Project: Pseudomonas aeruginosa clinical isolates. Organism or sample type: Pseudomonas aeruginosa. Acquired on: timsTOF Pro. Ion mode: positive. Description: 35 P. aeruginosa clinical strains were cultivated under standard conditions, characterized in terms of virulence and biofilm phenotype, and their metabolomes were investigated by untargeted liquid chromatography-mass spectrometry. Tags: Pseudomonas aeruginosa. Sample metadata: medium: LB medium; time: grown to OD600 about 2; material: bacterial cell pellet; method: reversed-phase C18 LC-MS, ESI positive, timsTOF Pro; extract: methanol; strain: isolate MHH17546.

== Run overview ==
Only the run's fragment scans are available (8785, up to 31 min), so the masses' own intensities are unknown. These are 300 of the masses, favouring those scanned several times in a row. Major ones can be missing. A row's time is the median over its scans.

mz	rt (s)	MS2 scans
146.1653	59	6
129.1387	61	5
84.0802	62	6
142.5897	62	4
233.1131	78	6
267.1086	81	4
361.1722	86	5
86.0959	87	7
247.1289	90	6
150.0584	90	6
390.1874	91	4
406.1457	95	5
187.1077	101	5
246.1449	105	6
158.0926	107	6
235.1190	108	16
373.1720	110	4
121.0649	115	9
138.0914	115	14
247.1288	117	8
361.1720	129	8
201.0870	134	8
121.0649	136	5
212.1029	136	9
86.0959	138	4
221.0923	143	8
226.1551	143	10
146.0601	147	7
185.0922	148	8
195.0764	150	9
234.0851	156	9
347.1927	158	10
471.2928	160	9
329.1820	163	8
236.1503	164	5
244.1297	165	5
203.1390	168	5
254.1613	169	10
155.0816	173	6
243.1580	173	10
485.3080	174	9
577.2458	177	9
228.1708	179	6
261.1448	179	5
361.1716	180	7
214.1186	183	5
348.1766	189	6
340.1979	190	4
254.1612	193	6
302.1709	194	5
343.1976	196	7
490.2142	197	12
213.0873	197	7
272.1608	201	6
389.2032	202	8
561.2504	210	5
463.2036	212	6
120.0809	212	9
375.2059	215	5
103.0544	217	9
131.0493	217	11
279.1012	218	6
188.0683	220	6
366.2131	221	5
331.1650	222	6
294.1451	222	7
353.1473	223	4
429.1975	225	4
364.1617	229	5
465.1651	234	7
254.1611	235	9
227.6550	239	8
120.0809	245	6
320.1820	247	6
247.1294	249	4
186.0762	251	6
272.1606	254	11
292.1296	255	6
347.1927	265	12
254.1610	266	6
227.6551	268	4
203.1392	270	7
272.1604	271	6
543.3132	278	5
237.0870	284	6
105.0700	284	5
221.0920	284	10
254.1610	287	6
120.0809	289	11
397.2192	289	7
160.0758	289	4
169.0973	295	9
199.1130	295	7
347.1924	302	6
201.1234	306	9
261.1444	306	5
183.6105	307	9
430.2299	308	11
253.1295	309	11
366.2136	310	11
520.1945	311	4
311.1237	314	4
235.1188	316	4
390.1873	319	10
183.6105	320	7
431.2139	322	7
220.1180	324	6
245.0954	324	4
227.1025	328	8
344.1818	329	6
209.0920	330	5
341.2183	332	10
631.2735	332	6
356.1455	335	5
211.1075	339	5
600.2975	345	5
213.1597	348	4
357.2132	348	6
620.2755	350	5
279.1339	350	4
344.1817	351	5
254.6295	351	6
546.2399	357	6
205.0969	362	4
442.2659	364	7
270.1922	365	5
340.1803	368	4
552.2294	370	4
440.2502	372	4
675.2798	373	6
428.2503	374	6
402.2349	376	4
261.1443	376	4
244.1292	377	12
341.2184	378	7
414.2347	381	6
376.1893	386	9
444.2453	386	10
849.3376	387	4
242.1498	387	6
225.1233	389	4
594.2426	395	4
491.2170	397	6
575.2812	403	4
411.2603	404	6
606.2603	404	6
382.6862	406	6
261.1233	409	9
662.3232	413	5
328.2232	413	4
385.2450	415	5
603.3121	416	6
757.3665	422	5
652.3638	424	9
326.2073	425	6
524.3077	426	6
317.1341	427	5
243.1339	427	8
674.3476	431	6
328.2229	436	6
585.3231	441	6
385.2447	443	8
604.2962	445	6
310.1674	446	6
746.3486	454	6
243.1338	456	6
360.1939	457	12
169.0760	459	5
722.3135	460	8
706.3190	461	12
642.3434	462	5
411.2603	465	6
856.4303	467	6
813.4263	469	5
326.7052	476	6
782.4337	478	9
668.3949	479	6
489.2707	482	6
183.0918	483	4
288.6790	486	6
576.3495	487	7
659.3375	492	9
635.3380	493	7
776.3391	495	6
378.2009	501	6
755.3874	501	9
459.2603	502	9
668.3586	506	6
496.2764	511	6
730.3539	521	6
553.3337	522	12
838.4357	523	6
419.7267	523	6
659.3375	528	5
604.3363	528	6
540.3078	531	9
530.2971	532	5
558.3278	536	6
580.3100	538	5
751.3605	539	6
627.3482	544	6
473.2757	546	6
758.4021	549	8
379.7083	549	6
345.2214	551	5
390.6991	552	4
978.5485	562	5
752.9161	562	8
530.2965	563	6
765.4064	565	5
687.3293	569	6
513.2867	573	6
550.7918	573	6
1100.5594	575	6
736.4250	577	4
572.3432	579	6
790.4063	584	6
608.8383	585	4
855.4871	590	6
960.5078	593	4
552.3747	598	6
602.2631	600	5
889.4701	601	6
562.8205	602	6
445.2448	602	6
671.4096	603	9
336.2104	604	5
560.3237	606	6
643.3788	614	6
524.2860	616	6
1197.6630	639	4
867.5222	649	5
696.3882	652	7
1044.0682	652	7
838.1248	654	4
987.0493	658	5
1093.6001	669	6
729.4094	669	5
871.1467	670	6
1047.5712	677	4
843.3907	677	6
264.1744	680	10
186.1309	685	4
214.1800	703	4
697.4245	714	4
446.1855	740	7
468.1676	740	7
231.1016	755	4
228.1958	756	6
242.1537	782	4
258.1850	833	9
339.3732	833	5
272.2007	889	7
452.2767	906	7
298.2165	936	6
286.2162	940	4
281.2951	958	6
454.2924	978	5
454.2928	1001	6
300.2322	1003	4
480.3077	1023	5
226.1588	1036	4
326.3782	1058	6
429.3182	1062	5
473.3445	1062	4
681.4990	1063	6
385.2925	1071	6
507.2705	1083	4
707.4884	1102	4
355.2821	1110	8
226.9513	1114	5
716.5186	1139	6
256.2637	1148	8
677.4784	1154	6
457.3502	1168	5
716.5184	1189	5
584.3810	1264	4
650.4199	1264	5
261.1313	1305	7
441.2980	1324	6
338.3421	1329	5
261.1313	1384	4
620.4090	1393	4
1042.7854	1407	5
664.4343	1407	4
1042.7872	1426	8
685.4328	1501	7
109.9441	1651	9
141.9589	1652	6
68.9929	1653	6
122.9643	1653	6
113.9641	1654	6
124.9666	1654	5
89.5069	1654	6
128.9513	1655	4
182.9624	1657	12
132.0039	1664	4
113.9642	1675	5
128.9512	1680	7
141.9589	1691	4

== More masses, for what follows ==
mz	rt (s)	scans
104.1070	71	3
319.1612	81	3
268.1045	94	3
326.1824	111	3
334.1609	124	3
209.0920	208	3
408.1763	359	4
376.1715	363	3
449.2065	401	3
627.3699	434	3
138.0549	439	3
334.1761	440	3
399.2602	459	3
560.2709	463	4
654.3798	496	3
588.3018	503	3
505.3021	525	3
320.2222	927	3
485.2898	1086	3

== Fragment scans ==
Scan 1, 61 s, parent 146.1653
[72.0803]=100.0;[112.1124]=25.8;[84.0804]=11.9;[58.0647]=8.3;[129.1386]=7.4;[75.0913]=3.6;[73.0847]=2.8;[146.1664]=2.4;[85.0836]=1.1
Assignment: Level 2: spermidine | C7H19N3 | [M+H]+ | NCCCNCCCCN. Class: Organonitrogen compounds.
Annotated peaks: 58.0647 C3H8N+ (C4H12N2 lost) | 72.0803 C4H10N+ (piece *CCCCN) | 75.0913 C3H11N2+ (C4H9N lost) | 129.1386 C7H17N2+ (NH3 lost) | 146.1664 precursor

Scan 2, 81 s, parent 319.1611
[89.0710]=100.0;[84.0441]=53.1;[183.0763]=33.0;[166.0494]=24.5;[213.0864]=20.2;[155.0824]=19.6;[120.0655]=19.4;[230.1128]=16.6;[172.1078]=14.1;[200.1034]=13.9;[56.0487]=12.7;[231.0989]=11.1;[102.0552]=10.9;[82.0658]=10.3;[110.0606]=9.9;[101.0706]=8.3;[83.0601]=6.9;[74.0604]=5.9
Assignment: [M+H]+ of C12H22N4O6; a weak lead is Ala-Gln-Thr, CC(N)C(=O)NC(CCC(N)=O)C(=O)NC(C(=O)O)C(C)O or something close to it. Likely class: Polypeptides.
Ranked candidates for C12H22N4O6 [M+H]+: Ala-Gln-Thr, CC(N)C(=O)NC(CCC(N)=O)C(=O)NC(C(=O)O)C(C)O (37%) | not listed (63%)
Annotated peaks: 56.0487 C3H6N+ | 74.0604 C3H8NO+ | 82.0658 C5H8N+ | 83.0601 C4H7N2+ | 84.0441 C4H6NO+ | 89.0710 C3H9N2O+ | 101.0706 C4H9N2O+ | 102.0552 C4H8NO2+ | 110.0606 C6H8NO+ | 120.0655 C4H10NO3+ | 155.0824 C7H11N2O2+ | 166.0494 C8H8NO3+ | 172.1078 C7H14N3O2+ | 183.0763 C8H11N2O3+ | 200.1034 C8H14N3O3+ | 213.0864 C9H13N2O4+ | 230.1128 C9H16N3O4+ (C3H7NO2 lost)

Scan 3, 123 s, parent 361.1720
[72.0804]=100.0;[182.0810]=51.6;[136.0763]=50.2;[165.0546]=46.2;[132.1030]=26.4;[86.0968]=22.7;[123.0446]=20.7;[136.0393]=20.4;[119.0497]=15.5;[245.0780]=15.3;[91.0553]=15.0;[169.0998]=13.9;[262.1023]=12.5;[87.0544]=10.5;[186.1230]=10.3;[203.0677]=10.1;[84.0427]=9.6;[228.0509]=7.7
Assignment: [M+H]+ of C14H24N4O7; a weak lead is Val-Asn-Glu, CC(C)C(N)C(=O)NC(CC(N)=O)C(=O)NC(CCC(=O)O)C(=O)O or something close to it.
Ranked candidates for C14H24N4O7 [M+H]+: Val-Asn-Glu, CC(C)C(N)C(=O)NC(CC(N)=O)C(=O)NC(CCC(=O)O)C(=O)O (42%) | not listed (58%)
Annotated peaks: 72.0804 C4H10N+ | 86.0968 C5H12N+ | 87.0544 C3H7N2O+ | 119.0497 C8H7O+ | 123.0446 C7H7O2+ | 136.0393 C7H6NO2+ | 136.0763 C8H10NO+ | 165.0546 C9H9O3+ | 182.0810 C9H12NO3+ | 186.1230 C8H16N3O2+ | 228.0509 C9H10NO6+

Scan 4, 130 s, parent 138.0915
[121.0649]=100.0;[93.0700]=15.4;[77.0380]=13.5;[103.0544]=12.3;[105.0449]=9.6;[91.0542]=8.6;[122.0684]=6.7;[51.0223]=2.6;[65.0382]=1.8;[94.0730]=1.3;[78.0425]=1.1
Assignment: C8H11NO, seen as [M+H]+. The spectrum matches Tyramine, NCCc1ccc(O)cc1 (MSI level 2). Could also be Phenylethanolamine (NCC(O)c1ccccc1). (Benzenoids > Benzene and substituted derivatives).
Annotated peaks: 51.0223 C4H3+ (C4H9NO lost) | 65.0382 C5H5+ (C3H7NO lost) | 77.0380 C6H5+ (C2H7NO lost) | 91.0542 C7H7+ (CH5NO lost) | 93.0700 C7H9+ (CH3NO lost) | 103.0544 C8H7+ (H2O + NH3 lost) | 121.0649 C8H9O+ (NH3 lost)

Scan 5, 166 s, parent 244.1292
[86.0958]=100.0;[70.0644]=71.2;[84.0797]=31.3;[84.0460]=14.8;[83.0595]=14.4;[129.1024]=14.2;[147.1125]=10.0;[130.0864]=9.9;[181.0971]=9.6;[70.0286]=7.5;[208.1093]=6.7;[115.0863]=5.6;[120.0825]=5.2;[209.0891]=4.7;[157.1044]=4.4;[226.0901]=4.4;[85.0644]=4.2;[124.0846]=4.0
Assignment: Likely Pro-Gln, NC(=O)CCC(NC(=O)C1CCCN1)C(=O)O or a close isomer (C10H17N3O4, [M+H]+). Likely class: Carboxylic acids and derivatives.
Ranked candidates for C10H17N3O4 [M+H]+: Pro-Gln, NC(=O)CCC(NC(=O)C1CCCN1)C(=O)O (34%) | not listed (66%)
Annotated peaks: 70.0286 C3H4NO+ | 70.0644 C4H8N+ | 83.0595 C4H7N2+ | 86.0958 C5H12N+ | 115.0863 C5H11N2O+ | 129.1024 C6H13N2O+ | 130.0864 C6H12NO2+ | 147.1125 C6H15N2O2+ (C4H3NO2 lost) | 181.0971 C9H13N2O2+ (CH5NO2 lost)

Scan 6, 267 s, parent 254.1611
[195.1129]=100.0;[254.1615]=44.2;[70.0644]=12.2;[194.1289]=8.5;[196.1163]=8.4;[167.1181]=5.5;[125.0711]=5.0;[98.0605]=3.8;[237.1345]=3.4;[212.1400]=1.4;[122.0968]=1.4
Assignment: [M+H]+ of C11H19N5O2; a weak lead is Verpacamide A, NC(N)=NCCCC1NC(=O)C2CCCN2C1=O or something close to it. Likely class: Carboxylic acids and derivatives.
Annotated peaks: 70.0644 C4H8N+ | 125.0711 C6H9N2O+ | 167.1181 C9H15N2O+ (C2H5N3O lost) | 194.1289 C10H16N3O+ (CH4N2O lost) | 195.1129 C10H15N2O2+ (CH5N3 lost) | 254.1615 precursor

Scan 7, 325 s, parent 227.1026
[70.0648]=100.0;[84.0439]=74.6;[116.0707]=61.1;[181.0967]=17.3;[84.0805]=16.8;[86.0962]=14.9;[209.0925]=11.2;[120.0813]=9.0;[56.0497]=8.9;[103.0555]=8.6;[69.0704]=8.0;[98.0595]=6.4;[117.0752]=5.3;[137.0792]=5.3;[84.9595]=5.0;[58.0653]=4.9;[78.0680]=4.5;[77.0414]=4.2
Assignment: Formula C10H14N2O4, ion [M+H]+. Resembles PyroGlu-Pro (O=C1CCC(C(=O)N2CCCC2C(=O)O)N1) but not peak for peak; possibly an isomer. Class: Carboxylic acids and derivatives.
Annotated peaks: 56.0497 C3H6N+ | 70.0648 C4H8N+ | 84.0439 C4H6NO+ | 84.0805 C5H10N+ | 86.0962 C5H12N+ | 98.0595 C5H8NO+ | 116.0707 C5H10NO2+ | 181.0967 C9H13N2O2+ (CH2O2 lost) | 209.0925 C10H13N2O3+ (H2O lost)

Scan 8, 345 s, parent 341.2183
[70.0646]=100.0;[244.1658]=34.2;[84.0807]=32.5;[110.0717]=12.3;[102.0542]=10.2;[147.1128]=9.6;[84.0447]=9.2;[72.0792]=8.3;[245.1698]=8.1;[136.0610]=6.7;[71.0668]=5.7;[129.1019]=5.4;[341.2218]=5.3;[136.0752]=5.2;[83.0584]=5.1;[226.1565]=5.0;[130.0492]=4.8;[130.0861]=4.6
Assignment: Formula C16H28N4O4, ion [M+H]+. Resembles prolylprolyllysine (N1(C(=O)C2CCCN2)CCCC1C(=O)NC(CCCCN)C(=O)O) but not peak for peak; possibly an isomer. Compound class: Organic Polymers > Polypeptides.
Annotated peaks: 70.0646 C4H8N+ | 84.0447 C4H6NO+ | 84.0807 C5H10N+ | 110.0717 C5H8N3+ | 129.1019 C6H13N2O+ | 130.0861 C6H12NO2+ | 136.0752 C8H10NO+ | 147.1128 C6H15N2O2+ | 244.1658 C11H22N3O3+ (C5H7NO lost) | 341.2218 precursor

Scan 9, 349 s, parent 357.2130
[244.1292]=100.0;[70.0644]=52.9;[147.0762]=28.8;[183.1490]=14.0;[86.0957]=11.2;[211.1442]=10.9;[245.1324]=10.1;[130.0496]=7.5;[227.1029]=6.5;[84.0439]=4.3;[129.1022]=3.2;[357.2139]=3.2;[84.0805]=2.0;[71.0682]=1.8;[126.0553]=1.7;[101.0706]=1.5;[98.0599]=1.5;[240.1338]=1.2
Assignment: [M+H]+ of C16H28N4O5; a weak lead is Ile-Pro-Gln, CCC(C)C(N)C(=O)N1CCCC1C(=O)NC(CCC(N)=O)C(=O)O or something close to it.
Ranked candidates for C16H28N4O5 [M+H]+: Ile-Pro-Gln, CCC(C)C(N)C(=O)N1CCCC1C(=O)NC(CCC(N)=O)C(=O)O (38%) | Leu-Pro-Gln, CC(C)CC(N)C(=O)N1CCCC1C(=O)NC(CCC(N)=O)C(=O)O (20%) | not listed (42%)
Annotated peaks: 70.0644 C4H8N+ | 84.0439 C4H6NO+ | 86.0957 C5H12N+ | 130.0496 C5H8NO3+ | 147.0762 C5H11N2O3+ | 183.1490 C10H19N2O+ | 211.1442 C11H19N2O2+ | 227.1029 C10H15N2O4+ | 244.1292 C10H18N3O4+ | 357.2139 precursor

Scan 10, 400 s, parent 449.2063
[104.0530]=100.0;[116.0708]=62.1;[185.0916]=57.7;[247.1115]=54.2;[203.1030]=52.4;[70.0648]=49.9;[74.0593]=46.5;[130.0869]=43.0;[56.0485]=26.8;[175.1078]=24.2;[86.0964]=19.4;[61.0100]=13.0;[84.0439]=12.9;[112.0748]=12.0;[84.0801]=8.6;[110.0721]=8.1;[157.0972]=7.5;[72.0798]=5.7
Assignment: [M+H]+ of C18H32N4O7S; a weak lead is CSCCC(NC(=O)C(NC(=O)C(N)C(C)O)C(C)O)C(=O)N1CCCC1C(=O)O or something close to it. Likely class: Carboxylic acids and derivatives.
Annotated peaks: 61.0100 C2H5S+ | 70.0648 C4H8N+ | 74.0593 C3H8NO+ | 84.0439 C4H6NO+ | 84.0801 C5H10N+ | 86.0964 C5H12N+ | 104.0530 C4H10NS+ | 110.0721 C5H8N3+ | 112.0748 C6H10NO+ | 116.0708 C5H10NO2+ | 130.0869 C6H12NO2+ | 157.0972 C7H13N2O2+ | 175.1078 C7H15N2O3+ | 185.0916 C8H13N2O3+ | 203.1030 C8H15N2O4+ | 247.1115 C10H19N2O3S+

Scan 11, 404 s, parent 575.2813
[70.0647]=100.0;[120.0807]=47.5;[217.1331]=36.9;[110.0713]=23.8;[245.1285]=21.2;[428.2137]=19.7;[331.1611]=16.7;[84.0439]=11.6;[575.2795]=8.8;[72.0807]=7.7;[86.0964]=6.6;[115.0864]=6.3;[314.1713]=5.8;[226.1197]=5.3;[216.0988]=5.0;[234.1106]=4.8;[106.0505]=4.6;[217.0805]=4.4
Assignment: Likely NC(=O)CCC(NC(=O)C1CCCN1C(=O)C1CCCN1C(=O)C(N)Cc1ccccc1)C(=O)NC(CO)C(=O)O or a close isomer (C27H38N6O8, [M+H]+). Likely class: Polypeptides.
Annotated peaks: 70.0647 C4H8N+ | 72.0807 C4H10N+ | 84.0439 C4H6NO+ | 86.0964 C5H12N+ | 106.0505 C3H8NO3+ | 110.0713 C5H8N3+ | 115.0864 C5H11N2O+ | 120.0807 C8H10N+ | 216.0988 C8H14N3O4+ | 217.1331 C13H17N2O+ | 245.1285 C14H17N2O2+ | 314.1713 C14H24N3O5+ | 331.1611 C13H23N4O6+ | 428.2137 C18H30N5O7+ | 575.2795 precursor

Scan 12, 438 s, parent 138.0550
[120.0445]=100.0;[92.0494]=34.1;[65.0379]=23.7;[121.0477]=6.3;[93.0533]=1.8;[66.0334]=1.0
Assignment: [M+H]+ of 2-Aminobenzoic acid (C7H7NO2); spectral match. Nc1ccccc1C(=O)O. Compound class: Benzenoids > Benzene and substituted derivatives.
Annotated peaks: 65.0379 C5H5+ (C2H3NO2 lost) | 92.0494 C6H6N+ (CH2O2 lost) | 120.0445 C7H6NO+ (H2O lost)

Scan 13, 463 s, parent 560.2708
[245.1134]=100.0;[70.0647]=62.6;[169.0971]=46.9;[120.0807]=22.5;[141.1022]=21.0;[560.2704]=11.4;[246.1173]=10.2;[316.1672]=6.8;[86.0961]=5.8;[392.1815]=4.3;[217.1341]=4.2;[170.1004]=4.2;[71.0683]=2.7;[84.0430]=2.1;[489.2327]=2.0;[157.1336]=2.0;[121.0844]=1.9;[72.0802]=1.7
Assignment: Likely CC(N)C(=O)N1CCCC1C(=O)NC(Cc1ccccc1)C(=O)N1CCCC1C(=O)NC(CCC(=O)O)C(=O)O or a close isomer (C27H37N5O8, [M+H]+). Likely class: Polypeptides.
Annotated peaks: 70.0647 C4H8N+ | 86.0961 C5H12N+ | 120.0807 C8H10N+ | 141.1022 C7H13N2O+ | 169.0971 C8H13N2O2+ | 217.1341 C13H17N2O+ | 245.1134 C10H17N2O5+ | 392.1815 C19H26N3O6+ | 560.2704 precursor

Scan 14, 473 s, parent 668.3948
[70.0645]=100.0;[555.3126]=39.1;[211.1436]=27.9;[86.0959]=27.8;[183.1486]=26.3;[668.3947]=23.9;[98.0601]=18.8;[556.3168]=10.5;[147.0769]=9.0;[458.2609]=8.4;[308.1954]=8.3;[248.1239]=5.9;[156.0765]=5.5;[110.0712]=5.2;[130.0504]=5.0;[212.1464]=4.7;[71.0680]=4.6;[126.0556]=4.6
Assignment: [M+H]+ of C31H53N7O9; a weak lead is CCC(C)C(N)C(=O)N1CCCC1C(=O)N1CCCC1C(=O)NC(CC(C)C)C(=O)NC(C(=O)NC(CCC(N)=O)C(=O)O)C(C)O or something close to it. Likely class: Polypeptides.
Ranked candidates for C31H53N7O9 [M+H]+: CCC(C)C(N)C(=O)N1CCCC1C(=O)N1CCCC1C(=O)NC(CC(C)C)C(=O)NC(C(=O)NC(CCC(N)=O)C(=O)O)C(C)O (20%) | not listed (80%)
Annotated peaks: 70.0645 C4H8N+ | 86.0959 C5H12N+ | 98.0601 C5H8NO+ | 110.0712 C5H8N3+ | 126.0556 C6H8NO2+ | 130.0504 C5H8NO3+ | 147.0769 C5H11N2O3+ | 156.0765 C6H10N3O2+ | 183.1486 C10H19N2O+ | 211.1436 C11H19N2O2+ | 248.1239 C9H18N3O5+ | 458.2609 C20H36N5O7+ | 555.3126 C25H43N6O8+ | 668.3947 precursor

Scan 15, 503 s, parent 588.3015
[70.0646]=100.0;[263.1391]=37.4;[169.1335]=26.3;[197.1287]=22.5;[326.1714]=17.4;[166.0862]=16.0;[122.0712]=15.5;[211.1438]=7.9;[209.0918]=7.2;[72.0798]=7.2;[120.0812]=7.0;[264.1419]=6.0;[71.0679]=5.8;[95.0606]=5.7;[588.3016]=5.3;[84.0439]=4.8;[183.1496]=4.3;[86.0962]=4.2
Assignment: [M+H]+ of C29H41N5O8; a weak lead is CC(C)C(NC(=O)C1CCCN1)C(=O)NC(CCC(=O)O)C(=O)N1CCCC1C(=O)NC(Cc1ccccc1)C(=O)O or something close to it.
Annotated peaks: 70.0646 C4H8N+ | 84.0439 C4H6NO+ | 86.0962 C5H12N+ | 95.0606 C5H7N2+ | 120.0812 C8H10N+ | 122.0712 C6H8N3+ | 166.0862 C9H12NO2+ | 169.1335 C9H17N2O+ | 183.1496 C10H19N2O+ | 197.1287 C10H17N2O2+ | 209.0918 C10H13N2O3+ | 211.1438 C11H19N2O2+ | 263.1391 C14H19N2O3+ | 326.1714 C15H24N3O5+ | 588.3016 precursor

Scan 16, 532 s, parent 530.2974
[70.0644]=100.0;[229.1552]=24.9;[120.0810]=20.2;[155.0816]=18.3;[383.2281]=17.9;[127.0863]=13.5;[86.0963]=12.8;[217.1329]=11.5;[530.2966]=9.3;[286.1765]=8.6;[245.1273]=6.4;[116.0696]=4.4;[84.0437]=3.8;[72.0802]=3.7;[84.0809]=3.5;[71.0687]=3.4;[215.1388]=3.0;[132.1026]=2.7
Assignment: [M+H]+ of C27H39N5O6; a weak lead is CCC(C)C(NC(=O)C1CCCN1C(=O)CNC(=O)C1CCCN1C(=O)C(N)Cc1ccccc1)C(=O)O or something close to it. Likely class: Polypeptides.
Ranked candidates for C27H39N5O6 [M+H]+: CCC(C)C(NC(=O)C1CCCN1C(=O)CNC(=O)C1CCCN1C(=O)C(N)Cc1ccccc1)C(=O)O (40%) | CC(C)CC(NC(=O)C1CCCN1C(=O)CNC(=O)C1CCCN1C(=O)C(N)Cc1ccccc1)C(=O)O (in silico) (4%) | not listed (56%)
Annotated peaks: 70.0644 C4H8N+ | 86.0963 C5H12N+ | 120.0810 C8H10N+ | 127.0863 C6H11N2O+ | 155.0816 C7H11N2O2+ | 217.1329 C13H17N2O+ | 229.1552 C11H21N2O3+ | 286.1765 C13H24N3O4+ | 383.2281 C18H31N4O5+ | 530.2966 precursor

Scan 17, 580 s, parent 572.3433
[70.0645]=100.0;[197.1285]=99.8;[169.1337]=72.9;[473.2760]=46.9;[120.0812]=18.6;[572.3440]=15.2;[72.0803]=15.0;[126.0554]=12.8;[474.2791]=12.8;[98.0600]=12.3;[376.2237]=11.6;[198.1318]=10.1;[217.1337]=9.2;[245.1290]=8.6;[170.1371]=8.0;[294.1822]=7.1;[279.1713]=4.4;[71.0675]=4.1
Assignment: [M+H]+ of C30H45N5O6; a weak lead is CC(C)CC(NC(=O)C(Cc1ccccc1)NC(=O)C1CCCN1C(=O)C1CCCN1C(=O)C(N)C(C)C)C(=O)O or something close to it. Likely class: Polypeptides.
Annotated peaks: 70.0645 C4H8N+ | 72.0803 C4H10N+ | 98.0600 C5H8NO+ | 120.0812 C8H10N+ | 126.0554 C6H8NO2+ | 169.1337 C9H17N2O+ | 197.1285 C10H17N2O2+ | 217.1337 C13H17N2O+ | 245.1290 C14H17N2O2+ | 279.1713 C15H23N2O3+ | 294.1822 C15H24N3O3+ | 376.2237 C20H30N3O4+ | 473.2760 C25H37N4O5+ (C5H9NO lost) | 572.3440 precursor

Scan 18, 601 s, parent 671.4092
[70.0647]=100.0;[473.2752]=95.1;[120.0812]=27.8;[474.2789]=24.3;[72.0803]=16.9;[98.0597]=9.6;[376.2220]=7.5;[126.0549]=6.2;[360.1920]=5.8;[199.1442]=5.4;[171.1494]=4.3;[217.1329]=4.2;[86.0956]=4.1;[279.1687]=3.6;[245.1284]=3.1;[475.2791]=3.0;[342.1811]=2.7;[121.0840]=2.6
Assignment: [M+H]+ of C35H54N6O7; a weak lead is CC(C)CC(NC(=O)C(Cc1ccccc1)NC(=O)C1CCCN1C(=O)C1CCCN1C(=O)C(NC(=O)C(N)C(C)C)C(C)C)C(=O)O or something close to it. Likely class: Polypeptides.
Annotated peaks: 70.0647 C4H8N+ | 72.0803 C4H10N+ | 86.0956 C5H12N+ | 98.0597 C5H8NO+ | 120.0812 C8H10N+ | 126.0549 C6H8NO2+ | 171.1494 C9H19N2O+ | 199.1442 C10H19N2O2+ | 217.1329 C13H17N2O+ | 360.1920 C19H26N3O4+ | 473.2752 C25H37N4O5+

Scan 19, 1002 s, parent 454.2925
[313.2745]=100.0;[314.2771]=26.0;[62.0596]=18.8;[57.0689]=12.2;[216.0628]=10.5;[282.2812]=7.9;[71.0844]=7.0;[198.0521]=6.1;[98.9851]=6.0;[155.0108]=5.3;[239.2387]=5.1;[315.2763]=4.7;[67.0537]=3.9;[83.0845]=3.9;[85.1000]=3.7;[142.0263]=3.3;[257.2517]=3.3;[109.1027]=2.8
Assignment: Fragments are those of a lysophosphatidylethanolamine. Mass fits LPE 16:0, C21H44NO7P, as [M+H]+.
Annotated peaks: 57.0689 C4H9+ | 62.0596 C2H8NO+ | 98.9851 H4O4P+ | 155.0108 C3H8O5P+ | 198.0521 C5H13NO5P+ | 216.0628 C5H15NO6P+ | 313.2745 C19H37O3+

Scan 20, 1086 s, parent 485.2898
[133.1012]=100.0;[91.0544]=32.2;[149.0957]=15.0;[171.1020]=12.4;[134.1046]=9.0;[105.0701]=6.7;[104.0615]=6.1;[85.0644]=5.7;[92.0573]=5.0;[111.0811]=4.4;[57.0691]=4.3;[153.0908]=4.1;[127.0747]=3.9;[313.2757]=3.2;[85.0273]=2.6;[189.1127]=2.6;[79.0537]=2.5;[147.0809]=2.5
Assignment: Likely CCCc1ccc(C2OC(C(O)CO)C3OC(c4ccc(CCC)cc4)OC(CCC)C3O2)cc1 (C29H40O6, [M+H]+). Likely class: Benzene and substituted derivatives.
Ranked candidates for C29H40O6 [M+H]+: CCCc1ccc(C2OC(C(O)CO)C3OC(c4ccc(CCC)cc4)OC(CCC)C3O2)cc1 (73%) | not listed (27%)
Annotated peaks: 57.0691 C4H9+ | 85.0644 C5H9O+ | 91.0544 C7H7+ benzyl/tropylium | 105.0701 C8H9+ | 111.0811 C7H11O+ | 133.1012 C10H13+ | 149.0957 C10H13O+ | 153.0908 C9H13O2+ | 171.1020 C9H15O3+

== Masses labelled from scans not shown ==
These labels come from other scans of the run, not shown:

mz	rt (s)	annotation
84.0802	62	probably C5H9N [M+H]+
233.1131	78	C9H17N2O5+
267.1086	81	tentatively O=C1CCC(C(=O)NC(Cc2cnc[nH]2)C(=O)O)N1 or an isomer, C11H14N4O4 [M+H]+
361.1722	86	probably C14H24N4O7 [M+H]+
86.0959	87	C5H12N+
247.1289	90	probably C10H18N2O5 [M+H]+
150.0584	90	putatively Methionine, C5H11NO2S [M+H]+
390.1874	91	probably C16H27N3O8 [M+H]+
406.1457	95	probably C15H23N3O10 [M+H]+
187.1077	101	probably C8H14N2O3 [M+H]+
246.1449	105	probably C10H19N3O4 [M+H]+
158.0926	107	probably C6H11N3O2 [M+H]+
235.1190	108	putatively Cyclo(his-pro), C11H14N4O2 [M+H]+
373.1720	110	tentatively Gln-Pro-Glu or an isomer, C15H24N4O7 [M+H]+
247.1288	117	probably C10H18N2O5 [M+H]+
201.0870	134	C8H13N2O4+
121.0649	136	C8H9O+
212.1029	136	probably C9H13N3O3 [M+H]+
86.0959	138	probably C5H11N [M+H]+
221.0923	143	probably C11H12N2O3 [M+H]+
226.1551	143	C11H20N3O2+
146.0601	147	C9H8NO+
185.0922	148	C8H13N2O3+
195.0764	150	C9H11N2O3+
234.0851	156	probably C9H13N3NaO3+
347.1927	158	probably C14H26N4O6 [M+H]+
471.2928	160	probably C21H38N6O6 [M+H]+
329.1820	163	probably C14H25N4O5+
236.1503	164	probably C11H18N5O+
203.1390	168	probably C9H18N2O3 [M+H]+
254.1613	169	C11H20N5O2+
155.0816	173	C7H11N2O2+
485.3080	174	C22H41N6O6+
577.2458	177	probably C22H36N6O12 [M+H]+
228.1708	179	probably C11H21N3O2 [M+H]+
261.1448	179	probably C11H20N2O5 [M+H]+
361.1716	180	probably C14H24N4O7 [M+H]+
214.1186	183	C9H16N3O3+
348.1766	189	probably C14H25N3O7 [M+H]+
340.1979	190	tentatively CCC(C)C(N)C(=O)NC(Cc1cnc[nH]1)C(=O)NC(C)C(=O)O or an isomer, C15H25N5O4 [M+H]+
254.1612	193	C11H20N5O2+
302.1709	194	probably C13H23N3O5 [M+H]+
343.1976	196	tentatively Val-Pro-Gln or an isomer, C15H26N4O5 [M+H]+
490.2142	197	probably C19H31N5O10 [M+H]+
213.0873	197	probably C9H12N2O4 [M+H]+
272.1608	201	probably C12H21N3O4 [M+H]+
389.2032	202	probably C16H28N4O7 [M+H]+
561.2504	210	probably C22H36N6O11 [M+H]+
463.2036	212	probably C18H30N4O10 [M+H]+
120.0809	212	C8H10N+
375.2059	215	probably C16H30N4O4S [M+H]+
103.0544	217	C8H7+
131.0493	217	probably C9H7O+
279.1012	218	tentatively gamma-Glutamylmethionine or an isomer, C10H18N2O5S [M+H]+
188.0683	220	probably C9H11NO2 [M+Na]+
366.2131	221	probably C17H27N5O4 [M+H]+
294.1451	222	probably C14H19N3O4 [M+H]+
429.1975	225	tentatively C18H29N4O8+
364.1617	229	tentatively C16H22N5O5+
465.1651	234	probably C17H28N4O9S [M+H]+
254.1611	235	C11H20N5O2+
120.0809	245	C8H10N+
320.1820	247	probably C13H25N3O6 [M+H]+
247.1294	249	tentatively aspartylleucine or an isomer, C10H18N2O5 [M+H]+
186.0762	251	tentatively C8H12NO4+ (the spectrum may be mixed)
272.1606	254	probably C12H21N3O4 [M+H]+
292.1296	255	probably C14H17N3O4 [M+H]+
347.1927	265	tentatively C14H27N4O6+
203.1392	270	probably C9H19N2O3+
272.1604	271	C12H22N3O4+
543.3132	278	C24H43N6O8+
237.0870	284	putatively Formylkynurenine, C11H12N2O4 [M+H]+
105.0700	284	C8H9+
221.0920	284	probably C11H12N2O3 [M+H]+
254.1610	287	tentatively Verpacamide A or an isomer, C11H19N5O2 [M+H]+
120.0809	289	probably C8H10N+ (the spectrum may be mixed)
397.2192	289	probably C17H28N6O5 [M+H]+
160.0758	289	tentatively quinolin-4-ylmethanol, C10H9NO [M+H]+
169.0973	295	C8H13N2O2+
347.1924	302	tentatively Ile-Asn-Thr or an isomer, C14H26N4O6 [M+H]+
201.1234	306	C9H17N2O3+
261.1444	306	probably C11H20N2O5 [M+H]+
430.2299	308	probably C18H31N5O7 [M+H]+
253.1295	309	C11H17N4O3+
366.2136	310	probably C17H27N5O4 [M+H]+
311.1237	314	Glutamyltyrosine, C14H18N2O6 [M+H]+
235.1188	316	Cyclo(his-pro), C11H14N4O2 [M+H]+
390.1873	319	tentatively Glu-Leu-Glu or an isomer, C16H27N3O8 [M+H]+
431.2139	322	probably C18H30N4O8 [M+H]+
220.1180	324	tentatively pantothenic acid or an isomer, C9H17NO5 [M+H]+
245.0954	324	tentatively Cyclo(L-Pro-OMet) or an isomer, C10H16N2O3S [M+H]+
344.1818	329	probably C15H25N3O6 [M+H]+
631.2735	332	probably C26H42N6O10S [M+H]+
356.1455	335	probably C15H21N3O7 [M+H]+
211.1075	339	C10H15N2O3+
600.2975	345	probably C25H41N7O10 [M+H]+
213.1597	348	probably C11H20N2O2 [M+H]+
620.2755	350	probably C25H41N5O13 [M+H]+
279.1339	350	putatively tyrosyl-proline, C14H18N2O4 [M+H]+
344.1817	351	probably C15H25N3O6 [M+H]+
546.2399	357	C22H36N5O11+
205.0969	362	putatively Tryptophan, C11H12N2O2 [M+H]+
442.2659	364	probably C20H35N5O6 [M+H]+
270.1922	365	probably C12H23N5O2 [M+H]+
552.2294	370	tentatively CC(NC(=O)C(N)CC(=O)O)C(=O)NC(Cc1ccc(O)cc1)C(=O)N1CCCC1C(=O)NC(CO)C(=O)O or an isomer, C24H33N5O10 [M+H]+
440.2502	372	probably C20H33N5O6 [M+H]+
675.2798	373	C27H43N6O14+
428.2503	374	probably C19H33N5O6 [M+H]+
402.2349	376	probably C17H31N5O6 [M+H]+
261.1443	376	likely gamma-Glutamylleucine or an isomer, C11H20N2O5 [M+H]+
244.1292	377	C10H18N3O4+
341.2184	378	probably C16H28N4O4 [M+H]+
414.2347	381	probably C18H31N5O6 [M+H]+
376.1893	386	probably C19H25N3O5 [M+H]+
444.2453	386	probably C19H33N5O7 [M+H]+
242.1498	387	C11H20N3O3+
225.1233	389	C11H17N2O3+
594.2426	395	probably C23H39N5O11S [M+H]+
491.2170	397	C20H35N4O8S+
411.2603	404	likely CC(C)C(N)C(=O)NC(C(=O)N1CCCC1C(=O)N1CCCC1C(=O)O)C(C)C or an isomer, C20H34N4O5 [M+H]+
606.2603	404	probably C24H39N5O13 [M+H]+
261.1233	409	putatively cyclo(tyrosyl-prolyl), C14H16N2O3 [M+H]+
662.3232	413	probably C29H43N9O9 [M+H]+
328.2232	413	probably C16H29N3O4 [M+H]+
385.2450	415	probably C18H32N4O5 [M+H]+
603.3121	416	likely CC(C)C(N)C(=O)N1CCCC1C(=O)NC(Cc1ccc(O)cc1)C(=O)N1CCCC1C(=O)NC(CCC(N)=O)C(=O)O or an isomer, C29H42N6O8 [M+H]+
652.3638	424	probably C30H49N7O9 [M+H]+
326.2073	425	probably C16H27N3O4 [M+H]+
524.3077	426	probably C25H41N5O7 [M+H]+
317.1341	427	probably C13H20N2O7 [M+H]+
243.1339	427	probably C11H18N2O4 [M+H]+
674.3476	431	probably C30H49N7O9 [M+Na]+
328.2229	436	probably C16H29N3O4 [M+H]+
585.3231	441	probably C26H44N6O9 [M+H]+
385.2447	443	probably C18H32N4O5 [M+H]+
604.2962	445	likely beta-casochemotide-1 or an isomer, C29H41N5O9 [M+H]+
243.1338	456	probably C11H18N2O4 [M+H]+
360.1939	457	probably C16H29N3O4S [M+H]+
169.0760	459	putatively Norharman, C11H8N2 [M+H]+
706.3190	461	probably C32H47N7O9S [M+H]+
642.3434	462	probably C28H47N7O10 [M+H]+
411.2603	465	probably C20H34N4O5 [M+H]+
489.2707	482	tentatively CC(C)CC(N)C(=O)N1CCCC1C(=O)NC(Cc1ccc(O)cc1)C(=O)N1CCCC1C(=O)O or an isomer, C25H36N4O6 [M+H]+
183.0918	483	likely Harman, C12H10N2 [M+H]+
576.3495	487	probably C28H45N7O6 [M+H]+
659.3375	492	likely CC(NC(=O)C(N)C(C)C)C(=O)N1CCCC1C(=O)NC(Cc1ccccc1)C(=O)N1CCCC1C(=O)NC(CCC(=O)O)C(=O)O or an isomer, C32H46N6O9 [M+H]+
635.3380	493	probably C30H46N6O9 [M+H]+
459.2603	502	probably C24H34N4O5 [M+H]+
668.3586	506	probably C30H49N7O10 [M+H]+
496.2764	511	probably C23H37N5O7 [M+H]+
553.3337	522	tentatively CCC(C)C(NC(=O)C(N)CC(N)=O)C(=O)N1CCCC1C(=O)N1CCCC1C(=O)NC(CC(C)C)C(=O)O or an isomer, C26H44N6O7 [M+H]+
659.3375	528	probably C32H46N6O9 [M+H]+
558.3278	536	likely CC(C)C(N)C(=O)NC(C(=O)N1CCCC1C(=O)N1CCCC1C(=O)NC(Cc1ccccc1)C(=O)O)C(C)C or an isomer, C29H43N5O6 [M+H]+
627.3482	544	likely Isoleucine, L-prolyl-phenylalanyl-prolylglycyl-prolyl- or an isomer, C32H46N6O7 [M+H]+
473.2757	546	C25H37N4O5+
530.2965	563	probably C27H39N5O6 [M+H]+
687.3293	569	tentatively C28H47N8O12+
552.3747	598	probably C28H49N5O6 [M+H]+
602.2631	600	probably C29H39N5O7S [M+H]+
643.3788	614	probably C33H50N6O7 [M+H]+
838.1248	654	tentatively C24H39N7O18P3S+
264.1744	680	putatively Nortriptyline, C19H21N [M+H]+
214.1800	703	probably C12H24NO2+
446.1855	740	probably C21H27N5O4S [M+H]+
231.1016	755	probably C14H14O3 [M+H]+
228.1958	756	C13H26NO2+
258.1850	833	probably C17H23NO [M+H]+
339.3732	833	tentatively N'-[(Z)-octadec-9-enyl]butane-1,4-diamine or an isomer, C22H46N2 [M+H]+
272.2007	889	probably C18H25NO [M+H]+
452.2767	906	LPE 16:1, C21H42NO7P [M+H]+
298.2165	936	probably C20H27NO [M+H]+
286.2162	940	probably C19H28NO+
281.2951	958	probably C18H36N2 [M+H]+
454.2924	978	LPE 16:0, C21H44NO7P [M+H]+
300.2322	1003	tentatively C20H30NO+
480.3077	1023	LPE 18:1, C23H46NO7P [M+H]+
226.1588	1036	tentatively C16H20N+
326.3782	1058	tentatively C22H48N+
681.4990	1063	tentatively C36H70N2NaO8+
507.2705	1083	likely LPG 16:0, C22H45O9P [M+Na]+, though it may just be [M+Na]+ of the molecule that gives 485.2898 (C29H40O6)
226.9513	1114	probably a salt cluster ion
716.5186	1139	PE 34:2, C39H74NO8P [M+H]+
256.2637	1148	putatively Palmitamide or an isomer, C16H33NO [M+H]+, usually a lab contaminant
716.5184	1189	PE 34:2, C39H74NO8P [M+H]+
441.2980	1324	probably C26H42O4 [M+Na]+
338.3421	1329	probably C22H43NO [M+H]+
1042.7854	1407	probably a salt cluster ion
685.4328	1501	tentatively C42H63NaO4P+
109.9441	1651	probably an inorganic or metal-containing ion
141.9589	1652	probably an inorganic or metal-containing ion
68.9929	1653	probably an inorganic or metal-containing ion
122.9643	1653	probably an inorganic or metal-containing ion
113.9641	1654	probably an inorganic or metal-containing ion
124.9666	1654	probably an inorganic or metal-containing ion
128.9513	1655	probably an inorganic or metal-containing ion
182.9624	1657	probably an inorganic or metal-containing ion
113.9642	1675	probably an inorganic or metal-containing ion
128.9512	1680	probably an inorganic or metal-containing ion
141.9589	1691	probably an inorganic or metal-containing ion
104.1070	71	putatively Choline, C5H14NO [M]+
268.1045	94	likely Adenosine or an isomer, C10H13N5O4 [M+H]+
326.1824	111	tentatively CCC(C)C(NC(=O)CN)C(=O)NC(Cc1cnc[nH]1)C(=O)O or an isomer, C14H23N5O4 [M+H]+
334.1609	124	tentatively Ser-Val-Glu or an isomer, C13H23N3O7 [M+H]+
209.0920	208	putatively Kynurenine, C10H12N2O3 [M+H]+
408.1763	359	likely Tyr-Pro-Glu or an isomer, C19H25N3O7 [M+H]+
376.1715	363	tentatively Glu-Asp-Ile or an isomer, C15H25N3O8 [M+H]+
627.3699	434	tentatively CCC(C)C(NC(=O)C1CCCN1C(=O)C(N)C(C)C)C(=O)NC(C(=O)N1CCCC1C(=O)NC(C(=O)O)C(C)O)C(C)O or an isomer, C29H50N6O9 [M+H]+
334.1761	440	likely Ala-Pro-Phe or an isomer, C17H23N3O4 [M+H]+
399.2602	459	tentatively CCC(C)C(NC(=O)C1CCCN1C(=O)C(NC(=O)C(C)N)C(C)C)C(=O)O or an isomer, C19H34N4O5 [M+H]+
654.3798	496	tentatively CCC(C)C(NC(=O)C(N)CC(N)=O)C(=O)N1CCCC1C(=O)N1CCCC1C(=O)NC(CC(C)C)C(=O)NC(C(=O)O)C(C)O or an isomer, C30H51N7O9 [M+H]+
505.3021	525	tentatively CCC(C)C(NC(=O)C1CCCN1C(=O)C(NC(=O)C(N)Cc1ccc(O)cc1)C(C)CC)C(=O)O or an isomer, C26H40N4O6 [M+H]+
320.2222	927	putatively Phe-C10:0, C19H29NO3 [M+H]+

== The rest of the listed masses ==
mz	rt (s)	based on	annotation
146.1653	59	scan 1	putatively spermidine, C7H19N3 [M+H]+
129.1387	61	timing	probably [M+H-NH3]+ of the molecule that gives 146.1653 (putatively spermidine)
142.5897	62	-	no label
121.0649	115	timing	probably [M+H-NH3]+ of the molecule that gives 138.0914 (putatively Tyramine or an isomer)
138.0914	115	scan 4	putatively Tyramine or an isomer, C8H11NO [M+H]+
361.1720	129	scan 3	tentatively Val-Asn-Glu or an isomer, C14H24N4O7 [M+H]+
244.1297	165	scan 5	likely Pro-Gln or an isomer, C10H17N3O4 [M+H]+
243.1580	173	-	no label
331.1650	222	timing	probably [2M+H]+ of the molecule that gives 188.0683 (C9H11NO2)
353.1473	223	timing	probably [2M+Na]+ of the molecule that gives 188.0683 (C9H11NO2)
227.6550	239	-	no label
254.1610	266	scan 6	tentatively Verpacamide A or an isomer, C11H19N5O2 [M+H]+
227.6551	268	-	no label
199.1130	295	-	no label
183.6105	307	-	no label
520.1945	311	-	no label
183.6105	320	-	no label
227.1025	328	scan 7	tentatively PyroGlu-Pro or an isomer, C10H14N2O4 [M+H]+
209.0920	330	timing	probably [M+H-H2O]+ of the molecule that gives 227.1025 (tentatively PyroGlu-Pro or an isomer)
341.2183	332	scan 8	tentatively prolylprolyllysine or an isomer, C16H28N4O4 [M+H]+
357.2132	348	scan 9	tentatively Ile-Pro-Gln or an isomer, C16H28N4O5 [M+H]+
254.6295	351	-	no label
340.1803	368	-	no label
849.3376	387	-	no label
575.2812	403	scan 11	likely NC(=O)CCC(NC(=O)C1CCCN1C(=O)C1CCCN1C(=O)C(N)Cc1ccccc1)C(=O)NC(CO)C(=O)O or an isomer, C27H38N6O8 [M+H]+
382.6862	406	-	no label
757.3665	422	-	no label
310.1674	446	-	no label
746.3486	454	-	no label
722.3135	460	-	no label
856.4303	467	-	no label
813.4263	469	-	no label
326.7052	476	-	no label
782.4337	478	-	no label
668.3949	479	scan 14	tentatively CCC(C)C(N)C(=O)N1CCCC1C(=O)N1CCCC1C(=O)NC(CC(C)C)C(=O)NC(C(=O)NC(CCC(N)=O)C(=O)O)C(C)O or an isomer, C31H53N7O9 [M+H]+
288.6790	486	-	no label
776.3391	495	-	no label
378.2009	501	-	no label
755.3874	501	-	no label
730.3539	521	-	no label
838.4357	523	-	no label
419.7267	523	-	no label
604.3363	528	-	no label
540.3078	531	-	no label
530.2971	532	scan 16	tentatively CCC(C)C(NC(=O)C1CCCN1C(=O)CNC(=O)C1CCCN1C(=O)C(N)Cc1ccccc1)C(=O)O or an isomer, C27H39N5O6 [M+H]+
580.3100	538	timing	probably [M+Na]+ of the molecule that gives 558.3278 (C29H43N5O6)
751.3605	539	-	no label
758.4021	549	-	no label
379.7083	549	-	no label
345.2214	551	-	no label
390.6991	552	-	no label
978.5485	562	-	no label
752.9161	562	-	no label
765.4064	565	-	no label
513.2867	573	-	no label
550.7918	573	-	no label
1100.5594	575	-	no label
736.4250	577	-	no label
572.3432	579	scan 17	tentatively CC(C)CC(NC(=O)C(Cc1ccccc1)NC(=O)C1CCCN1C(=O)C1CCCN1C(=O)C(N)C(C)C)C(=O)O or an isomer, C30H45N5O6 [M+H]+
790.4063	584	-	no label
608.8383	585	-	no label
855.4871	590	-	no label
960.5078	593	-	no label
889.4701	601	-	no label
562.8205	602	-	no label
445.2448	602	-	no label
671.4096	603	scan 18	tentatively CC(C)CC(NC(=O)C(Cc1ccccc1)NC(=O)C1CCCN1C(=O)C1CCCN1C(=O)C(NC(=O)C(N)C(C)C)C(C)C)C(=O)O or an isomer, C35H54N6O7 [M+H]+
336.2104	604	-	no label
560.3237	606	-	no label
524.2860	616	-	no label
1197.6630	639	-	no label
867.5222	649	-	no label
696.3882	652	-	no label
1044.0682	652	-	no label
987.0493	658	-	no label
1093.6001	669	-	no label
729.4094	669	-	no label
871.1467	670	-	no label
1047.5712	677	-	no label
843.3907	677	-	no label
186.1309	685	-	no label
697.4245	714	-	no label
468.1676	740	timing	probably [M+Na]+ of the molecule that gives 446.1855 (C21H27N5O4S)
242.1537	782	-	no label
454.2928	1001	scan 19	LPE 16:0, C21H44NO7P [M+H]+
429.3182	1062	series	probably a PEG-type polymer or detergent, in a series with steps of C2H4O
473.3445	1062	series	probably a PEG-type polymer or detergent, in a series with steps of C2H4O
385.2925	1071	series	probably a PEG-type polymer or detergent, in a series with steps of C2H4O
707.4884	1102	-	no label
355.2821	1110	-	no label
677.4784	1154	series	probably a PEG-type polymer or detergent, in a series with steps of C2H4O
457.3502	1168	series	probably a PEG-type polymer or detergent, in a series with steps of C2H4O
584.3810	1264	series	probably a PEG-type polymer or detergent, in a series with steps of C2H4O
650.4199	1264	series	probably a PEG-type polymer or detergent, in a series with steps of C2H4O
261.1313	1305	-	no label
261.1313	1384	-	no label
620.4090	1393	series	probably a PEG-type polymer or detergent, in a series with steps of C2H4O
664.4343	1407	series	probably a PEG-type polymer or detergent, in a series with steps of C2H4O
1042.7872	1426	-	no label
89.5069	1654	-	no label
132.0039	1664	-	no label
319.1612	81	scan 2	tentatively Ala-Gln-Thr or an isomer, C12H22N4O6 [M+H]+
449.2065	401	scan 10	tentatively CSCCC(NC(=O)C(NC(=O)C(N)C(C)O)C(C)O)C(=O)N1CCCC1C(=O)O or an isomer, C18H32N4O7S [M+H]+
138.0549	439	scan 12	putatively 2-Aminobenzoic acid, C7H7NO2 [M+H]+
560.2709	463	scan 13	likely CC(N)C(=O)N1CCCC1C(=O)NC(Cc1ccccc1)C(=O)N1CCCC1C(=O)NC(CCC(=O)O)C(=O)O or an isomer, C27H37N5O8 [M+H]+
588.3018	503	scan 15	tentatively CC(C)C(NC(=O)C1CCCN1)C(=O)NC(CCC(=O)O)C(=O)N1CCCC1C(=O)NC(Cc1ccccc1)C(=O)O or an isomer, C29H41N5O8 [M+H]+
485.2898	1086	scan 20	likely CCCc1ccc(C2OC(C(O)CO)C3OC(c4ccc(CCC)cc4)OC(CCC)C3O2)cc1, C29H40O6 [M+H]+

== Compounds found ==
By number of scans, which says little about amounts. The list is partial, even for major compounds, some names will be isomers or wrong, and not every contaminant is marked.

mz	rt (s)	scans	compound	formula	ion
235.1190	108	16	putatively Cyclo(his-pro)	C11H14N4O2	[M+H]+
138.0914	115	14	putatively Tyramine or an isomer	C8H11NO	[M+H]+
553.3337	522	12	tentatively CCC(C)C(NC(=O)C(N)CC(N)=O)C(=O)N1CCCC1C(=O)N1CCCC1C(=O)NC(CC(C)C)C(=O)O or an isomer	C26H44N6O7	[M+H]+
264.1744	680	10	putatively Nortriptyline	C19H21N	[M+H]+
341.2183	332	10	tentatively prolylprolyllysine or an isomer	C16H28N4O4	[M+H]+
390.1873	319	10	tentatively Glu-Leu-Glu or an isomer	C16H27N3O8	[M+H]+
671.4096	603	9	tentatively CC(C)CC(NC(=O)C(Cc1ccccc1)NC(=O)C1CCCN1C(=O)C1CCCN1C(=O)C(NC(=O)C(N)C(C)C)C(C)C)C(=O)O or an isomer	C35H54N6O7	[M+H]+
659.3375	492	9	likely CC(NC(=O)C(N)C(C)C)C(=O)N1CCCC1C(=O)NC(Cc1ccccc1)C(=O)N1CCCC1C(=O)NC(CCC(=O)O)C(=O)O or an isomer	C32H46N6O9	[M+H]+
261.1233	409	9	putatively cyclo(tyrosyl-prolyl)	C14H16N2O3	[M+H]+
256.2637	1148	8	putatively Palmitamide or an isomer, usually a lab contaminant	C16H33NO	[M+H]+
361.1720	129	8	tentatively Val-Asn-Glu or an isomer	C14H24N4O7	[M+H]+
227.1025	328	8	tentatively PyroGlu-Pro or an isomer	C10H14N2O4	[M+H]+
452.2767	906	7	LPE 16:1	C21H42NO7P	[M+H]+
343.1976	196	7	tentatively Val-Pro-Gln or an isomer	C15H26N4O5	[M+H]+
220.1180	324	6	tentatively pantothenic acid or an isomer	C9H17NO5	[M+H]+
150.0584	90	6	putatively Methionine	C5H11NO2S	[M+H]+
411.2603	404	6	likely CC(C)C(N)C(=O)NC(C(=O)N1CCCC1C(=O)N1CCCC1C(=O)O)C(C)C or an isomer	C20H34N4O5	[M+H]+
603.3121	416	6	likely CC(C)C(N)C(=O)N1CCCC1C(=O)NC(Cc1ccc(O)cc1)C(=O)N1CCCC1C(=O)NC(CCC(N)=O)C(=O)O or an isomer	C29H42N6O8	[M+H]+
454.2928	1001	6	LPE 16:0	C21H44NO7P	[M+H]+
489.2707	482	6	tentatively CC(C)CC(N)C(=O)N1CCCC1C(=O)NC(Cc1ccc(O)cc1)C(=O)N1CCCC1C(=O)O or an isomer	C25H36N4O6	[M+H]+
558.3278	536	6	likely CC(C)C(N)C(=O)NC(C(=O)N1CCCC1C(=O)N1CCCC1C(=O)NC(Cc1ccccc1)C(=O)O)C(C)C or an isomer	C29H43N5O6	[M+H]+
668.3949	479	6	tentatively CCC(C)C(N)C(=O)N1CCCC1C(=O)N1CCCC1C(=O)NC(CC(C)C)C(=O)NC(C(=O)NC(CCC(N)=O)C(=O)O)C(C)O or an isomer	C31H53N7O9	[M+H]+
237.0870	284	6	putatively Formylkynurenine	C11H12N2O4	[M+H]+
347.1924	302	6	tentatively Ile-Asn-Thr or an isomer	C14H26N4O6	[M+H]+
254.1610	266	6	tentatively Verpacamide A or an isomer	C11H19N5O2	[M+H]+
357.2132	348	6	tentatively Ile-Pro-Gln or an isomer	C16H28N4O5	[M+H]+
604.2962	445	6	likely beta-casochemotide-1 or an isomer	C29H41N5O9	[M+H]+
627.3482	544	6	likely Isoleucine, L-prolyl-phenylalanyl-prolylglycyl-prolyl- or an isomer	C32H46N6O7	[M+H]+
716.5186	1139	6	PE 34:2	C39H74NO8P	[M+H]+
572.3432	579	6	tentatively CC(C)CC(NC(=O)C(Cc1ccccc1)NC(=O)C1CCCN1C(=O)C1CCCN1C(=O)C(N)C(C)C)C(=O)O or an isomer	C30H45N5O6	[M+H]+
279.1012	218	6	tentatively gamma-Glutamylmethionine or an isomer	C10H18N2O5S	[M+H]+
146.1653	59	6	putatively spermidine	C7H19N3	[M+H]+
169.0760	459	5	putatively Norharman	C11H8N2	[M+H]+
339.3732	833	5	tentatively N'-[(Z)-octadec-9-enyl]butane-1,4-diamine or an isomer	C22H46N2	[M+H]+
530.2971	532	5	tentatively CCC(C)C(NC(=O)C1CCCN1C(=O)CNC(=O)C1CCCN1C(=O)C(N)Cc1ccccc1)C(=O)O or an isomer	C27H39N5O6	[M+H]+
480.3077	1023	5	LPE 18:1	C23H46NO7P	[M+H]+
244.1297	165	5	likely Pro-Gln or an isomer	C10H17N3O4	[M+H]+
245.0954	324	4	tentatively Cyclo(L-Pro-OMet) or an isomer	C10H16N2O3S	[M+H]+
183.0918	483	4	likely Harman	C12H10N2	[M+H]+
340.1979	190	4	tentatively CCC(C)C(N)C(=O)NC(Cc1cnc[nH]1)C(=O)NC(C)C(=O)O or an isomer	C15H25N5O4	[M+H]+
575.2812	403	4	likely NC(=O)CCC(NC(=O)C1CCCN1C(=O)C1CCCN1C(=O)C(N)Cc1ccccc1)C(=O)NC(CO)C(=O)O or an isomer	C27H38N6O8	[M+H]+
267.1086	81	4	tentatively O=C1CCC(C(=O)NC(Cc2cnc[nH]2)C(=O)O)N1 or an isomer	C11H14N4O4	[M+H]+
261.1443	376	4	likely gamma-Glutamylleucine or an isomer	C11H20N2O5	[M+H]+
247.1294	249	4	tentatively aspartylleucine or an isomer	C10H18N2O5	[M+H]+
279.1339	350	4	putatively tyrosyl-proline	C14H18N2O4	[M+H]+
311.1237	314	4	Glutamyltyrosine	C14H18N2O6	[M+H]+
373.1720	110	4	tentatively Gln-Pro-Glu or an isomer	C15H24N4O7	[M+H]+
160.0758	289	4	tentatively quinolin-4-ylmethanol	C10H9NO	[M+H]+
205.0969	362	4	putatively Tryptophan	C11H12N2O2	[M+H]+
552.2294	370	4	tentatively CC(NC(=O)C(N)CC(=O)O)C(=O)NC(Cc1ccc(O)cc1)C(=O)N1CCCC1C(=O)NC(CO)C(=O)O or an isomer	C24H33N5O10	[M+H]+
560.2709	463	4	likely CC(N)C(=O)N1CCCC1C(=O)NC(Cc1ccccc1)C(=O)N1CCCC1C(=O)NC(CCC(=O)O)C(=O)O or an isomer	C27H37N5O8	[M+H]+
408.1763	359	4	likely Tyr-Pro-Glu or an isomer	C19H25N3O7	[M+H]+
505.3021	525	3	tentatively CCC(C)C(NC(=O)C1CCCN1C(=O)C(NC(=O)C(N)Cc1ccc(O)cc1)C(C)CC)C(=O)O or an isomer	C26H40N4O6	[M+H]+
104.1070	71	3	putatively Choline	C5H14NO	[M]+
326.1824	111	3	tentatively CCC(C)C(NC(=O)CN)C(=O)NC(Cc1cnc[nH]1)C(=O)O or an isomer	C14H23N5O4	[M+H]+
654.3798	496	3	tentatively CCC(C)C(NC(=O)C(N)CC(N)=O)C(=O)N1CCCC1C(=O)N1CCCC1C(=O)NC(CC(C)C)C(=O)NC(C(=O)O)C(C)O or an isomer	C30H51N7O9	[M+H]+
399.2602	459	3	tentatively CCC(C)C(NC(=O)C1CCCN1C(=O)C(NC(=O)C(C)N)C(C)C)C(=O)O or an isomer	C19H34N4O5	[M+H]+
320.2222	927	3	putatively Phe-C10:0	C19H29NO3	[M+H]+
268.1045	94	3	likely Adenosine or an isomer	C10H13N5O4	[M+H]+
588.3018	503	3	tentatively CC(C)C(NC(=O)C1CCCN1)C(=O)NC(CCC(=O)O)C(=O)N1CCCC1C(=O)NC(Cc1ccccc1)C(=O)O or an isomer	C29H41N5O8	[M+H]+
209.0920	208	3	putatively Kynurenine	C10H12N2O3	[M+H]+
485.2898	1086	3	likely CCCc1ccc(C2OC(C(O)CO)C3OC(c4ccc(CCC)cc4)OC(CCC)C3O2)cc1	C29H40O6	[M+H]+
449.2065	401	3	tentatively CSCCC(NC(=O)C(NC(=O)C(N)C(C)O)C(C)O)C(=O)N1CCCC1C(=O)O or an isomer	C18H32N4O7S	[M+H]+
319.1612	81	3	tentatively Ala-Gln-Thr or an isomer	C12H22N4O6	[M+H]+
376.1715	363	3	tentatively Glu-Asp-Ile or an isomer	C15H25N3O8	[M+H]+
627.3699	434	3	tentatively CCC(C)C(NC(=O)C1CCCN1C(=O)C(N)C(C)C)C(=O)NC(C(=O)N1CCCC1C(=O)NC(C(=O)O)C(C)O)C(C)O or an isomer	C29H50N6O9	[M+H]+
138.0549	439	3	putatively 2-Aminobenzoic acid	C7H7NO2	[M+H]+
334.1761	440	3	likely Ala-Pro-Phe or an isomer	C17H23N3O4	[M+H]+
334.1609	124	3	tentatively Ser-Val-Glu or an isomer	C13H23N3O7	[M+H]+